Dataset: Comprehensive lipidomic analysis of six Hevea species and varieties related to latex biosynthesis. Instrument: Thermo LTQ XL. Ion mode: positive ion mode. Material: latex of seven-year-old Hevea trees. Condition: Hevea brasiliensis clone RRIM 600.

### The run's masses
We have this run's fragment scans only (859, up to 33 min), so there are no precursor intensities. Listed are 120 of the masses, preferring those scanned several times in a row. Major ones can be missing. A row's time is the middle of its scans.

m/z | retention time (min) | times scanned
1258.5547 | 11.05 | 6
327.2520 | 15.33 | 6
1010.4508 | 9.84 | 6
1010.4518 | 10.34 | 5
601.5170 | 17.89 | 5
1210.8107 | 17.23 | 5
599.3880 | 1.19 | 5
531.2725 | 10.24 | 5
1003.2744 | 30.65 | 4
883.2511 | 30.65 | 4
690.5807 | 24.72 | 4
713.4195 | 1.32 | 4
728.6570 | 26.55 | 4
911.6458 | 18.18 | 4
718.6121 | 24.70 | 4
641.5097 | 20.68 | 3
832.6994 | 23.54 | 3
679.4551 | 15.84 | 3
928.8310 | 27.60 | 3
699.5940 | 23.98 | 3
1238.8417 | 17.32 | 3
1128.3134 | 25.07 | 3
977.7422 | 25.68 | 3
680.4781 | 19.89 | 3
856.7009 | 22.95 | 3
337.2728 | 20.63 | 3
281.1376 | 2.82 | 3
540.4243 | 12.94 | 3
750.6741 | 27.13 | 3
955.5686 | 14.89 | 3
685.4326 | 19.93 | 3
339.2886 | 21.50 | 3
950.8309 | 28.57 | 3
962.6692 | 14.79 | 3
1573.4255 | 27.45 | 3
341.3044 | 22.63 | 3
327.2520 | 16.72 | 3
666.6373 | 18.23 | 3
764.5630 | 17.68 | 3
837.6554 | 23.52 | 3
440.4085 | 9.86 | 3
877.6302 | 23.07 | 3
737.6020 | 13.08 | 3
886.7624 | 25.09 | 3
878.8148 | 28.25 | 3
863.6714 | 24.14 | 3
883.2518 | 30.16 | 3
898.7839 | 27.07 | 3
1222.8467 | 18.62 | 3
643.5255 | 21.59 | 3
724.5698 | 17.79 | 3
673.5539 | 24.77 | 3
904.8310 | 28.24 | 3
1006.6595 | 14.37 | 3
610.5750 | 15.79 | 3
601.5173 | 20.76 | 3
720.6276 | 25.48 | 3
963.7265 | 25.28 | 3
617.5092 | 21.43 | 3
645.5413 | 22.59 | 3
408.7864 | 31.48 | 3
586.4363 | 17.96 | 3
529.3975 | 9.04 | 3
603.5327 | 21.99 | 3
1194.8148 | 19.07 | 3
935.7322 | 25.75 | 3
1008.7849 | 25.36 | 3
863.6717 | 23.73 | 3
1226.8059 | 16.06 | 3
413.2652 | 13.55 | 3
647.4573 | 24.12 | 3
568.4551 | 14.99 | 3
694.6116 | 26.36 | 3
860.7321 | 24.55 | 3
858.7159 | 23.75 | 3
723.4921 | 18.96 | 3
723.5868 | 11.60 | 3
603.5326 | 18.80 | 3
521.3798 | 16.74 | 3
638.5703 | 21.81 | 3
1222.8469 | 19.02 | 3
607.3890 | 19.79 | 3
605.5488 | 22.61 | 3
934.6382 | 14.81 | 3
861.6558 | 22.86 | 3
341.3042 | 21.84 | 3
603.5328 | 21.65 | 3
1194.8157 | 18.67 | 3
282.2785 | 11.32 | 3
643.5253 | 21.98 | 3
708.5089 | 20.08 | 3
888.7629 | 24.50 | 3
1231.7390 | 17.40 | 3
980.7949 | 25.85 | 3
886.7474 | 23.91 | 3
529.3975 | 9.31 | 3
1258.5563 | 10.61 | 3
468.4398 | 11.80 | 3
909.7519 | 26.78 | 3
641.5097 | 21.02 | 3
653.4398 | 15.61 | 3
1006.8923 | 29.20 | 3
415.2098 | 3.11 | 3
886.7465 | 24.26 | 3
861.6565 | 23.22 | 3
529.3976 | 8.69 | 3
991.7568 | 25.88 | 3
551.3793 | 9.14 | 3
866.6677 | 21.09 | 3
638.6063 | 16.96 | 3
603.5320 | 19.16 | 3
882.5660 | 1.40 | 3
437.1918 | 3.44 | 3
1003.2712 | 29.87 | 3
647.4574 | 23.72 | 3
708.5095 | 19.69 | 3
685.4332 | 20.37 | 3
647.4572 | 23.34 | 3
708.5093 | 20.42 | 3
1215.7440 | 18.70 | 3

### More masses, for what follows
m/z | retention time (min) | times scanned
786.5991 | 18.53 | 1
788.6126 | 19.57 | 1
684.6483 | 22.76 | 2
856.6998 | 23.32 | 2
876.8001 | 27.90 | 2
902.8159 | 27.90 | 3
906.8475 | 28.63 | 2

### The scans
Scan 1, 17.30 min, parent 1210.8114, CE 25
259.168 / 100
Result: Ion C61H109N11NaO12+, likely [M+Na]+ of C61H109N11O12; structure open. This scan alone may not settle the call.
Chance of each structure for C61H109N11O12 [M+Na]+: 0.08 Cyclosporin B, CC=CCC(C)C(O)C1C(=O)NC(C)C(=O)N(C)CC(=O)N(C)C(CC(C)C)C(=O)NC(C(C)C)C(=O)N(C)C(CC(C)C)C(=O)NC(C)C(=O)NC(C)C(=O)N(C)C(CC(C)C)C(=O)N(C)C(CC(C)C)C(=O)N(C)C(C(C)C)C(=O)N1C; 0.06 Cyclosporin E, CC=CCC(C)C(O)C1C(=O)NC(CC)C(=O)N(C)CC(=O)N(C)C(CC(C)C)C(=O)NC(C(C)C)C(=O)N(C)C(CC(C)C)C(=O)NC(C)C(=O)NC(C)C(=O)N(C)C(CC(C)C)C(=O)N(C)C(CC(C)C)C(=O)NC(C(C)C)C(=O)N1C; 0.04 CC=CCC(C)C(O)C1C(=O)NC(CC)C(=O)N(C)CC(=O)N(C)C(C(C)C)C(=O)NC(C(C)C)C(=O)N(C)C(CC(C)C)C(=O)NC(C)C(=O)NC(C)C(=O)N(C)C(CC(C)C)C(=O)N(C)C(CC(C)C)C(=O)N(C)C(C(C)C)C(=O)N1C; 0.04 cyclosporin A metabolite M21, CC=CCC(C)C(O)C1C(=O)NC(CC)C(=O)N(C)CC(=O)NC(CC(C)C)C(=O)NC(C(C)C)C(=O)N(C)C(CC(C)C)C(=O)NC(C)C(=O)NC(C)C(=O)N(C)C(CC(C)C)C(=O)N(C)C(CC(C)C)C(=O)N(C)C(C(C)C)C(=O)N1C; 0.03 CC=CC(C)C(O)C1C(=O)NC(CC)C(=O)N(C)CC(=O)N(C)C(CC(C)C)C(=O)NC(C(C)C)C(=O)N(C)C(CC(C)C)C(=O)NC(C)C(=O)NC(C)C(=O)N(C)C(CC(C)C)C(=O)N(C)C(CC(C)C)C(=O)N(C)C(C(C)C)C(=O)N1C; 0.75 not listed
Fragment ions: 259.168: C17H23O2+

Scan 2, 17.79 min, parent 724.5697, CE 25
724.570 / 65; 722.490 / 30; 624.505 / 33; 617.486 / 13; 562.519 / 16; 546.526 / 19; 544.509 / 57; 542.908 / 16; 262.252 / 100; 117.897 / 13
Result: Likely the lipid HexCer 36:3;O2 (C42H77NO8, [M+H]+).

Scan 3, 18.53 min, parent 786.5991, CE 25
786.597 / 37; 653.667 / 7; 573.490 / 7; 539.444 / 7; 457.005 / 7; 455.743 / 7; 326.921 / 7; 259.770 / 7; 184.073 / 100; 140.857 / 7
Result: [M+H]+ of PC 36:2, C44H84NO8P (rule-based lipid annotation).
Fragment ions: 786.597: C44H85NO8P+ (precursor); 184.073: C5H15NO4P+

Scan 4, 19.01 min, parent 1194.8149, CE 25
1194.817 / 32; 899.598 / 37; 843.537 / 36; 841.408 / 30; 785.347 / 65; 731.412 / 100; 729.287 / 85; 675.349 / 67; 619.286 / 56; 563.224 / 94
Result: [M+NH4]+ of C73H108O12: Antioxidant 1010, CC(C)(C)c1cc(CCC(=O)OCC(COC(=O)CCc2cc(C(C)(C)C)c(O)c(C(C)(C)C)c2)(COC(=O)CCc2cc(C(C)(C)C)c(O)c(C(C)(C)C)c2)COC(=O)CCc2cc(C(C)(C)C)c(O)c(C(C)(C)C)c2)cc(C(C)(C)C)c1O.
Fragment ions: 1194.817: C73H112NO12+ (precursor); 899.598: C56H83O9+; 843.537: C52H75O9+; 785.347: C45H53O12+; 731.412: C44H59O9+; 729.287: C41H45O12+; 675.349: C40H51O9+

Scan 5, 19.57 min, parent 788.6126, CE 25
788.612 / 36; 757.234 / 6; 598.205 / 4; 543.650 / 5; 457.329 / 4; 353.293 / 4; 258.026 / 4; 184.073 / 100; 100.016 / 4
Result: Lipid: PC 36:1 (C44H86NO8P, [M+H]+). Sum composition; the individual chains are not resolved.
Fragment ions: 788.612: C44H87NO8P+ (precursor); 184.073: C5H15NO4P+

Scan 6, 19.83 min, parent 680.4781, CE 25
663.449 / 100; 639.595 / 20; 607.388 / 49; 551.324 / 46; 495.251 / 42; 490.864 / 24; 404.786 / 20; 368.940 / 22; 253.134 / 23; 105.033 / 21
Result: Tentatively Tris(2,4-di-tert-butylphenyl)phosphate, CC(C)(C)c1ccc(OP(=O)(Oc2ccc(C(C)(C)C)cc2C(C)(C)C)Oc2ccc(C(C)(C)C)cc2C(C)(C)C)c(C(C)(C)C)c1 (C42H63O4P, [M+NH4]+). This scan alone may not settle the call.
Chance of each structure for C42H63O4P [M+NH4]+: 0.67 Tris(2,4-di-tert-butylphenyl)phosphate, CC(C)(C)c1ccc(OP(=O)(Oc2ccc(C(C)(C)C)cc2C(C)(C)C)Oc2ccc(C(C)(C)C)cc2C(C)(C)C)c(C(C)(C)C)c1; 0.33 not listed
Fragment ions: 663.449: C42H64O4P+ loss of NH3; 607.388: C38H56O4P+ loss of C4H11N; 551.324: C34H48O4P+; 105.033: C7H5O+

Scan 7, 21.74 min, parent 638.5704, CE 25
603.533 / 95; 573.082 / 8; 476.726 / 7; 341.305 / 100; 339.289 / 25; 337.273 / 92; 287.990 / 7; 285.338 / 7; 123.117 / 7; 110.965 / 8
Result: Level 3: DG 18:0_18:2 | C39H72O5 | [M+NH4]+. Chain lengths come from the fragments; sn-positions and double-bond positions are open.
Fragment ions: 603.533: C39H71O4+ loss of H2O + NH3; 123.117: C9H15+

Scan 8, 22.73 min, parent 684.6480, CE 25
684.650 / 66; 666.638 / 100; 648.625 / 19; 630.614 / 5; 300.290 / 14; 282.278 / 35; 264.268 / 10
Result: A weak lead: Cer 42:0;O4, C42H85NO5, [M+H]+.
Fragment ions: 684.650: C42H86NO5+ (precursor); 666.638: C42H84NO4+ loss of H2O; 648.625: C42H82NO3+ loss of 2 H2O; 630.614: C42H80NO2+ loss of 3 H2O; 282.278: C18H36NO+; 264.268: C18H34N+

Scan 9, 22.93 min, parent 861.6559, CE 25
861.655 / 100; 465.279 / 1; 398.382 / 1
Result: [M+Na]+ of C53H90O7; a weak lead is CCCCCCC=CCC=CCCCCCCC(=O)OCC1OC(OC2CCC3(C)C(=CCC4C3CCC3(C)C(C(C)CCC(CC)C(C)C)CCC43)C2)C(O)C(O)C1O or something close to it. Likely class: Steroids and steroid derivatives. This ion alone may not settle the call.
Fragment ions: 861.655: C53H90NaO7+ (precursor); 465.279: C24H42NaO7+

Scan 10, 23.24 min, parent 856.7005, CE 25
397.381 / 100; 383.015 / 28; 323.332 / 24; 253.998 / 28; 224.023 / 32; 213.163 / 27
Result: [M+NH4]+ of C53H90O7; a weak lead is CCCCCC=CCC=CCCCCCCCC(=O)OCC1OC(OC2CCC3(C)C(=CCC4C3CCC3(C)C(C(C)CCC(CC)C(C)C)CCC43)C2)C(O)C(O)C1O or something close to it.
Chance of each structure for C53H90O7 [M+NH4]+: 0.21 CCCCCC=CCC=CCCCCCCCC(=O)OCC1OC(OC2CCC3(C)C(=CCC4C3CCC3(C)C(C(C)CCC(CC)C(C)C)CCC43)C2)C(O)C(O)C1O; 0.09 CCCCCCCCCC=CCCCCCCCC(=O)OCC1OC(OC2CCC3(C)C(=CCC4C3CCC3(C)C(C(C)C=CC(C)C(C)C)CCC43)C2)C(O)C(O)C1O; 0.07 CCCCCCC=CCC=CCCCCCCC(=O)OCC1OC(OC2CCC3(C)C(=CCC4C3CCC3(C)C(C(C)CCC(CC)C(C)C)CCC43)C2)C(O)C(O)C1O; 0.07 CCCCCCC=CCC=CCCCCCCCC(=O)OCC1OC(OC2CCC3(C)C(=CCC4C3CCC3(C)C(C(C)CCC(C)C(C)C)CCC43)C2)C(O)C(O)C1O; 0.56 not listed
Fragment ions: 397.381: C29H49+; 213.163: C16H21+

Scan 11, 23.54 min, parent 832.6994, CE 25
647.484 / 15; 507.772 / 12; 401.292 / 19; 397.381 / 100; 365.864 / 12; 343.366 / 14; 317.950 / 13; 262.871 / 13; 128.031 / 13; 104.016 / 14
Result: Likely Sitoindoside I, CCCCCCCCCCCCCCCC(=O)OCC1OC(OC2CCC3(C)C(=CCC4C3CCC3(C)C(C(C)CCC(CC)C(C)C)CCC43)C2)C(O)C(O)C1O or a close isomer (C51H90O7, [M+NH4]+). This scan alone may not settle the call.
Fragment ions: 647.484: C39H67O7+; 401.292: C25H39NO3+•; 397.381: C29H49+

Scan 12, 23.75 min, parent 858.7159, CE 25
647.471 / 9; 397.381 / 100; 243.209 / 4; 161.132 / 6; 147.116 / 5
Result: [M+NH4]+ of C53H92O7: Sitoindoside II, CCCCCCCCC=CCCCCCCCC(=O)OCC1OC(OC2CCC3(C)C(=CCC4C3CCC3(C)C(C(C)CCC(CC)C(C)C)CCC43)C2)C(O)C(O)C1O, or an isomer much like it. Likely class: Steroids and steroid derivatives.
Chance of each structure for C53H92O7 [M+NH4]+: 0.45 Sitoindoside II, CCCCCCCCC=CCCCCCCCC(=O)OCC1OC(OC2CCC3(C)C(=CCC4C3CCC3(C)C(C(C)CCC(CC)C(C)C)CCC43)C2)C(O)C(O)C1O; 0.55 not listed
Fragment ions: 397.381: C29H49+; 243.209: C18H27+; 161.132: C12H17+; 147.116: C11H15+

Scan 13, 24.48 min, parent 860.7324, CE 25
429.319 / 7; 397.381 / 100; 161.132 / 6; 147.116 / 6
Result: [M+NH4]+ of C53H94O7: CCCCCCCCCCCCCCCCCC(=O)OCC1OC(OC2CCC3(C)C(=CCC4C3CCC3(C)C(C(C)CCC(CC)C(C)C)CCC43)C2)C(O)C(O)C1O, or an isomer much like it.
Chance of each structure for C53H94O7 [M+NH4]+: 0.17 CCCCCCCCCCCCCCCCCC(=O)OCC1OC(OC2CCC3(C)C(=CCC4C3CCC3(C)C(C(C)CCC(CC)C(C)C)CCC43)C2)C(O)C(O)C1O; 0.03 CCCCCCCCCCCCCCCCCC(=O)OC1C(CO)OC(OC2CCC3(C)C(=CCC4C3CCC3(C)C(C(C)CCC(CC)C(C)C)CCC43)C2)C(O)C1O (in silico); 0.80 not listed
Fragment ions: 429.319: C24H45O6+; 397.381: C29H49+; 161.132: C12H17+; 147.116: C11H15+

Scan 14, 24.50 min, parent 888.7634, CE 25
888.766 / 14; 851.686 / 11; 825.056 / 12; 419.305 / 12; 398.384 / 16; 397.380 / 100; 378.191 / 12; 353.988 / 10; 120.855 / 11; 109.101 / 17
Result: Likely CCCCCCCCCCCCCCCCCCCC(=O)OCC1OC(OC2CCC3(C)C(=CCC4C3CCC3(C)C(C(C)CCC(CC)C(C)C)CCC43)C2)C(O)C(O)C1O or a close isomer (C55H98O7, [M+NH4]+). Likely class: Steroids and steroid derivatives.
Chance of each structure for C55H98O7 [M+NH4]+: 0.31 CCCCCCCCCCCCCCCCCCCC(=O)OCC1OC(OC2CCC3(C)C(=CCC4C3CCC3(C)C(C(C)CCC(CC)C(C)C)CCC43)C2)C(O)C(O)C1O; 0.22 CCCCCCCCCCCCCCCCCCCC(=O)OC1C(CO)OC(OC2CCC3(C)C(=CCC4C3CCC3(C)C(C(C)CCC(CC)C(C)C)CCC43)C2)C(O)C1O; 0.47 not listed
Fragment ions: 888.766: C55H102NO7+ (precursor); 397.380: C29H49+; 109.101: C8H13+

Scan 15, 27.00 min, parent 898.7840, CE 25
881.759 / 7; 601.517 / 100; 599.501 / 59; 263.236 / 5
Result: Level 3: TG 54:5 | C57H100O6 | [M+NH4]+. Sum composition; the individual chains are not resolved.
Fragment ions: 601.517: C39H69O4+; 599.501: C39H67O4+; 263.236: C18H31O+

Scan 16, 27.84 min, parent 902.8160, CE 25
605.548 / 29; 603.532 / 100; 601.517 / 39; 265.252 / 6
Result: triacylglycerol; TG 54:3; C57H104O6; [M+NH4]+. Only the total of carbons and double bonds is known.
Fragment ions: 605.548: C39H73O4+; 603.532: C39H71O4+; 601.517: C39H69O4+; 265.252: C18H33O+

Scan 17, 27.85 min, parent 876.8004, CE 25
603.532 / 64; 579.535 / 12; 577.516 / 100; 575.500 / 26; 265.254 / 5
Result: [M+NH4]+ of TG 52:2, C55H102O6 (rule-based lipid annotation). Sum composition; the individual chains are not resolved.
Fragment ions: 603.532: C39H71O4+; 577.516: C37H69O4+; 575.500: C37H67O4+

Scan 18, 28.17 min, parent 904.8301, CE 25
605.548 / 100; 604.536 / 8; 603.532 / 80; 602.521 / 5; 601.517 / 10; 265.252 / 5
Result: Lipid: TG 54:2 (C57H106O6, [M+NH4]+). Sum composition; the individual chains are not resolved.
Fragment ions: 605.548: C39H73O4+; 603.532: C39H71O4+; 265.252: C18H33O+

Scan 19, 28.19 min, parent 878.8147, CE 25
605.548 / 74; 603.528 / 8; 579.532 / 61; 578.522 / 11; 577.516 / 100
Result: Level 3: TG 52:1 | C55H104O6 | [M+NH4]+. Sum composition; the individual chains are not resolved.
Fragment ions: 605.548: C39H73O4+; 579.532: C37H71O4+; 577.516: C37H69O4+

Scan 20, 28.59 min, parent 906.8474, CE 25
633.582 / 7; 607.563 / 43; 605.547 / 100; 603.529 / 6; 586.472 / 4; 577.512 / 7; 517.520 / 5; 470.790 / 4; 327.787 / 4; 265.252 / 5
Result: triacylglycerol; TG 54:1; C57H108O6; [M+NH4]+.
Fragment ions: 607.563: C39H75O4+; 605.547: C39H73O4+; 265.252: C18H33O+

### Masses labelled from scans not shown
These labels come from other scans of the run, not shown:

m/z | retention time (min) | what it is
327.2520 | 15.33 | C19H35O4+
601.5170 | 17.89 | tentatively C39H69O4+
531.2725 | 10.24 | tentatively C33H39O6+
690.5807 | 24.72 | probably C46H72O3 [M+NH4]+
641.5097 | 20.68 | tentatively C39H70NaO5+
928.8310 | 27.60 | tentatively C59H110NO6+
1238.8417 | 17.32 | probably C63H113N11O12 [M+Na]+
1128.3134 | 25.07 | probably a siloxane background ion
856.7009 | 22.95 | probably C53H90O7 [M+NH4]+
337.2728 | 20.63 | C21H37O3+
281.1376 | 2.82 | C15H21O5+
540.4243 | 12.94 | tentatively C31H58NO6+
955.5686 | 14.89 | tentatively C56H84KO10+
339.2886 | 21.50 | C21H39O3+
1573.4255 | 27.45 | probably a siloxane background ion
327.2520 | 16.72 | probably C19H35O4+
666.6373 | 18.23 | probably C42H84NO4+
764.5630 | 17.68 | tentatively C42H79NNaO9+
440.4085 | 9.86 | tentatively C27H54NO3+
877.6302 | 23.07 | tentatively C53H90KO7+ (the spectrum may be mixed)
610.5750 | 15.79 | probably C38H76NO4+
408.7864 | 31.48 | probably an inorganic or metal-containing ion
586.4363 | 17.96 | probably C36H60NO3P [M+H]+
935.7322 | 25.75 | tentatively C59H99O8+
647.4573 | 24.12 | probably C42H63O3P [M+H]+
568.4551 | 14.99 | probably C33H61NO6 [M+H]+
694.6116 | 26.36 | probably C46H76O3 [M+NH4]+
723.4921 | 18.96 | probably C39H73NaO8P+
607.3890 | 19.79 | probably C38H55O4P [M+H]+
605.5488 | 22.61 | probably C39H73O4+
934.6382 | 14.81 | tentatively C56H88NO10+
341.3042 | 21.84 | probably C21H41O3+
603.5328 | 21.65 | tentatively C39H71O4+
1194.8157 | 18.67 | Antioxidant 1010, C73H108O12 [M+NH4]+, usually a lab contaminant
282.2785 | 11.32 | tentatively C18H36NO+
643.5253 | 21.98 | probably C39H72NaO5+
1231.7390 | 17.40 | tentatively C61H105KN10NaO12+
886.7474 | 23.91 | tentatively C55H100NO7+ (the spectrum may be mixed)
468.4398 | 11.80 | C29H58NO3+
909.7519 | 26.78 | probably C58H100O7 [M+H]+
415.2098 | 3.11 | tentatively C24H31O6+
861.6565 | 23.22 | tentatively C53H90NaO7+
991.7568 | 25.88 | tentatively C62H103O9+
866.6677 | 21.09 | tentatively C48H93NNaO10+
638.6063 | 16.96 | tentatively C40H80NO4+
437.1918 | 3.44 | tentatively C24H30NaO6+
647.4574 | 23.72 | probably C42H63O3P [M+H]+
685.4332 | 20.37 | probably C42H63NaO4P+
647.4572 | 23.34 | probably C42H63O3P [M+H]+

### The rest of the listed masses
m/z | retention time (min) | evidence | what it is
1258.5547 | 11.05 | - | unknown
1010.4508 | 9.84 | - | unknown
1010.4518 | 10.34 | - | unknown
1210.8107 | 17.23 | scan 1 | probably C61H109N11O12 [M+Na]+
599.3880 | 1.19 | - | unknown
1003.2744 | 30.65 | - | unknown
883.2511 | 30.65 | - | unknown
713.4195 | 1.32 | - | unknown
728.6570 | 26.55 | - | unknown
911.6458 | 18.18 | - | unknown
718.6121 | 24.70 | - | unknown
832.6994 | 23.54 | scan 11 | likely Sitoindoside I or an isomer, C51H90O7 [M+NH4]+
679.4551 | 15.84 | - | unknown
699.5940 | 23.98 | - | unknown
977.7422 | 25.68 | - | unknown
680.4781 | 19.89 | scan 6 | tentatively Tris(2,4-di-tert-butylphenyl)phosphate, C42H63O4P [M+NH4]+, usually a lab contaminant
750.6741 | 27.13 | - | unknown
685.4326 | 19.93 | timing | probably [M+Na]+ of the molecule that gives 680.4781 (tentatively Tris(2,4-di-tert-butylphenyl)phosphate), usually a lab contaminant
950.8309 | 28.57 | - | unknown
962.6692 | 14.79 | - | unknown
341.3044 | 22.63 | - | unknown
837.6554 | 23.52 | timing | probably [M+Na]+ of the molecule that gives 832.6994 (likely Sitoindoside I or an isomer)
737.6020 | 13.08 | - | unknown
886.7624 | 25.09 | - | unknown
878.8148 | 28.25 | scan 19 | TG 52:1, C55H104O6 [M+NH4]+
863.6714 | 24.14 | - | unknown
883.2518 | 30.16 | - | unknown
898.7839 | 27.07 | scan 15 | TG 54:5, C57H100O6 [M+NH4]+
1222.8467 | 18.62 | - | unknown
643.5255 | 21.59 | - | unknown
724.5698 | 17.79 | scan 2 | likely HexCer 36:3;O2, C42H77NO8 [M+H]+
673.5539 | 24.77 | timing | probably [M+H]+ of the molecule that gives 690.5807 (C46H72O3)
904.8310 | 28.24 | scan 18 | TG 54:2, C57H106O6 [M+NH4]+
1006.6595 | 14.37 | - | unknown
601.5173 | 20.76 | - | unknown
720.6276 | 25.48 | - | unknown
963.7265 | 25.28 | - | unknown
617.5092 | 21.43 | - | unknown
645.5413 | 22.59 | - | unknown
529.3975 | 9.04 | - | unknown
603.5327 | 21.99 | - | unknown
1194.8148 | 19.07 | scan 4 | Antioxidant 1010, C73H108O12 [M+NH4]+, usually a lab contaminant
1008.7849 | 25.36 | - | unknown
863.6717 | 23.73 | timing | probably [M+Na]+ of the molecule that gives 858.7159 (Sitoindoside II or an isomer)
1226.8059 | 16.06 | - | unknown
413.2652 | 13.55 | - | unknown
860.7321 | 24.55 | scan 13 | CCCCCCCCCCCCCCCCCC(=O)OCC1OC(OC2CCC3(C)C(=CCC4C3CCC3(C)C(C(C)CCC(CC)C(C)C)CCC43)C2)C(O)C(O)C1O or an isomer, C53H94O7 [M+NH4]+
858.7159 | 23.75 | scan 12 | Sitoindoside II or an isomer, C53H92O7 [M+NH4]+
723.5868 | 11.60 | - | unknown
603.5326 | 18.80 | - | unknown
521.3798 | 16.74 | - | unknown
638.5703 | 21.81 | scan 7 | DG 18:0_18:2, C39H72O5 [M+NH4]+
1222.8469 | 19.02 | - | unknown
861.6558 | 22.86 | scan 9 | tentatively CCCCCCC=CCC=CCCCCCCC(=O)OCC1OC(OC2CCC3(C)C(=CCC4C3CCC3(C)C(C(C)CCC(CC)C(C)C)CCC43)C2)C(O)C(O)C1O or an isomer, C53H90O7 [M+Na]+
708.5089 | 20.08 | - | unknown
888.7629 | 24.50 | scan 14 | likely CCCCCCCCCCCCCCCCCCCC(=O)OCC1OC(OC2CCC3(C)C(=CCC4C3CCC3(C)C(C(C)CCC(CC)C(C)C)CCC43)C2)C(O)C(O)C1O or an isomer, C55H98O7 [M+NH4]+
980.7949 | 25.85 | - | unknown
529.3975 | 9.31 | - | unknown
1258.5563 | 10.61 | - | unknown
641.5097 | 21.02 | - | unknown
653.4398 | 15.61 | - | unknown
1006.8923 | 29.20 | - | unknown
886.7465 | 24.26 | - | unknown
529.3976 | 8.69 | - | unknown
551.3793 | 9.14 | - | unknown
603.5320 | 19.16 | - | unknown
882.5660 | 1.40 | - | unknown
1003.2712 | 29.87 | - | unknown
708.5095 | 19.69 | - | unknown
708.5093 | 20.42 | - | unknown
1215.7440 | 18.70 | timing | probably [M+K]+ of the molecule that gives 1194.8157 (Antioxidant 1010), usually a lab contaminant
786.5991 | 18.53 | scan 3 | PC 36:2, C44H84NO8P [M+H]+
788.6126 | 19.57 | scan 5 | PC 36:1, C44H86NO8P [M+H]+
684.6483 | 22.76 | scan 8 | tentatively Cer 42:0;O4, C42H85NO5 [M+H]+
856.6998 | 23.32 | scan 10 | tentatively CCCCCC=CCC=CCCCCCCCC(=O)OCC1OC(OC2CCC3(C)C(=CCC4C3CCC3(C)C(C(C)CCC(CC)C(C)C)CCC43)C2)C(O)C(O)C1O or an isomer, C53H90O7 [M+NH4]+
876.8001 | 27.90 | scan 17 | TG 52:2, C55H102O6 [M+NH4]+
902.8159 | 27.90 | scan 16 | TG 54:3, C57H104O6 [M+NH4]+
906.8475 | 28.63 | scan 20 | TG 54:1, C57H108O6 [M+NH4]+

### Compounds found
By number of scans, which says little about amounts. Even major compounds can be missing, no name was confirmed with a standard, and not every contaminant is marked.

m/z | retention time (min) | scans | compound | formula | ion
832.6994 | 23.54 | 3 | likely Sitoindoside I or an isomer | C51H90O7 | [M+NH4]+
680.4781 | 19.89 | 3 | tentatively Tris(2,4-di-tert-butylphenyl)phosphate, usually a lab contaminant | C42H63O4P | [M+NH4]+
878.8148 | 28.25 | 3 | TG 52:1 | C55H104O6 | [M+NH4]+
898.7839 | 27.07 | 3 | TG 54:5 | C57H100O6 | [M+NH4]+
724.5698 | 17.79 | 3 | likely HexCer 36:3;O2 | C42H77NO8 | [M+H]+
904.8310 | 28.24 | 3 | TG 54:2 | C57H106O6 | [M+NH4]+
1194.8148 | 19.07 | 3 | Antioxidant 1010, usually a lab contaminant | C73H108O12 | [M+NH4]+
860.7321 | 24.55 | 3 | CCCCCCCCCCCCCCCCCC(=O)OCC1OC(OC2CCC3(C)C(=CCC4C3CCC3(C)C(C(C)CCC(CC)C(C)C)CCC43)C2)C(O)C(O)C1O or an isomer | C53H94O7 | [M+NH4]+
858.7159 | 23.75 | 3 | Sitoindoside II or an isomer | C53H92O7 | [M+NH4]+
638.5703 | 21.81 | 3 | DG 18:0_18:2 | C39H72O5 | [M+NH4]+
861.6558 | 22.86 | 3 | tentatively CCCCCCC=CCC=CCCCCCCC(=O)OCC1OC(OC2CCC3(C)C(=CCC4C3CCC3(C)C(C(C)CCC(CC)C(C)C)CCC43)C2)C(O)C(O)C1O or an isomer | C53H90O7 | [M+Na]+
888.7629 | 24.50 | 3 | likely CCCCCCCCCCCCCCCCCCCC(=O)OCC1OC(OC2CCC3(C)C(=CCC4C3CCC3(C)C(C(C)CCC(CC)C(C)C)CCC43)C2)C(O)C(O)C1O or an isomer | C55H98O7 | [M+NH4]+
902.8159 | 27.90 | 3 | TG 54:3 | C57H104O6 | [M+NH4]+
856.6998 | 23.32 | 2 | tentatively CCCCCC=CCC=CCCCCCCCC(=O)OCC1OC(OC2CCC3(C)C(=CCC4C3CCC3(C)C(C(C)CCC(CC)C(C)C)CCC43)C2)C(O)C(O)C1O or an isomer | C53H90O7 | [M+NH4]+
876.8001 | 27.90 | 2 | TG 52:2 | C55H102O6 | [M+NH4]+
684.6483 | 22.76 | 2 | tentatively Cer 42:0;O4 | C42H85NO5 | [M+H]+
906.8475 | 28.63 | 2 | TG 54:1 | C57H108O6 | [M+NH4]+
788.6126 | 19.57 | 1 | PC 36:1 | C44H86NO8P | [M+H]+
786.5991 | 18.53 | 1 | PC 36:2 | C44H84NO8P | [M+H]+

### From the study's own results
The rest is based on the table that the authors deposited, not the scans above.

Positive-mode lipids in latex of Hevea brasiliensis RRIM 600

Latex was tapped from seven-year-old trees of the rubber clone RRIM 600, grown in a Hevea species collection in Indonesia. Hevea brasiliensis is the commercial source of natural rubber. Lipids were extracted with chloroform and methanol and measured by reversed-phase LC-MS/MS in positive ion mode, which mainly captures neutral lipids such as triacylglycerols, steryl glycosides, ceramides and galactolipids.

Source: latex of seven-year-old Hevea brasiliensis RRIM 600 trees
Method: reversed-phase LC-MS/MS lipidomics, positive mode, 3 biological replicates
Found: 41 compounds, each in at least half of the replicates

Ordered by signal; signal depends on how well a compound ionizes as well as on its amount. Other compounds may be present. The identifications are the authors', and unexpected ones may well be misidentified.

| rank | metabolite |
| --- | --- |
| 1 | ASG 29:1;O;Hex;FA 18:0 |
| 2 | ASG 29:1;O;Hex;FA 18:1 |
| 3 | ASG 29:1;O;Hex;FA 20:0 |
| 4 | TG 18:1_18:1_18:2 |
| 5 | ASG 29:1;O;Hex;FA 18:2 |
| 6 | TG 18:1_18:2_18:2 |
| 7 | TG 18:0_18:1_18:2 |
| 8 | ASG 29:1;O;Hex;FA 20:2 |
| 9 | TG 18:2_18:2_18:2 |
| 10 | TG 20:0_18:1_18:2 |
| 11 | TG 16:0_18:1_18:2 |
| 12 | TG 18:0_18:1_18:1 |
| 13 | TG 16:0_18:1_18:1 |
| 14 | Cer 18:0;O3/24:0;O |
| 15 | DG 18:0_18:2 |
| 16 | TG 16:0_18:2_18:2 |
| 17 | TG 20:0_18:1_18:1 |
| 18 | DG 18:1_18:2 |
| 19 | DG 18:0_18:1 |
| 20 | TG 18:2_18:2_18:3 |
| 21 | HexCer 18:1;O3/24:0;(2OH) |
| 22 | HexCer 18:2;O2/18:0;O |
| 23 | Cer 18:0;O3/25:0;(2OH) |
| 24 | Cer 18:0;O3/23:0;O |
| 25 | ASG 29:1;O;Hex;FA 18:3 |
| 26 | ASG 29:1;O;Hex;FA 20:4 |
| 27 | DGDG 18:0_18:2 |
| 28 | ASG 29:2;O;Hex;FA 18:2 |
| 29 | Cer 18:1;O3/24:0;(2OH) |
| 30 | ASG 29:1;O;Hex;FA 22:2 |
| 31 | HexCer 18:1;O3/25:0;(2OH) |
| 32 | HexCer 18:1;O3/26:0;(2OH) |
| 33 | DGDG 18:0_18:1 |
| 34 | HexCer 18:1;O3/23:0;(2OH) |
| 35 | DGDG 18:1_18:2 |
| 36 | HexCer 18:2;O2/24:0;O |
| 37 | HexCer 18:2;O2/20:0;O |
| 38 | HexCer 18:2;O2/16:0;O |
| 39 | Cer 18:1;O3/23:0;(2OH) |
| 40 | ST 29:1;O |
| 41 | DGDG 18:2_18:2 |

Acylated hexosyl sitosterols carrying 18:0, 18:1 or 20:0 acyl chains lead the list, followed by triacylglycerols built mostly from oleate and linoleate. Ceramides with trihydroxy (phyto) bases and 2-hydroxy very-long-chain acyl groups, typical of plant sphingolipids, are also present. The latex was collected from rarely tapped trees and carried without preservatives, so some diacylglycerol may come from lipid breakdown after collection.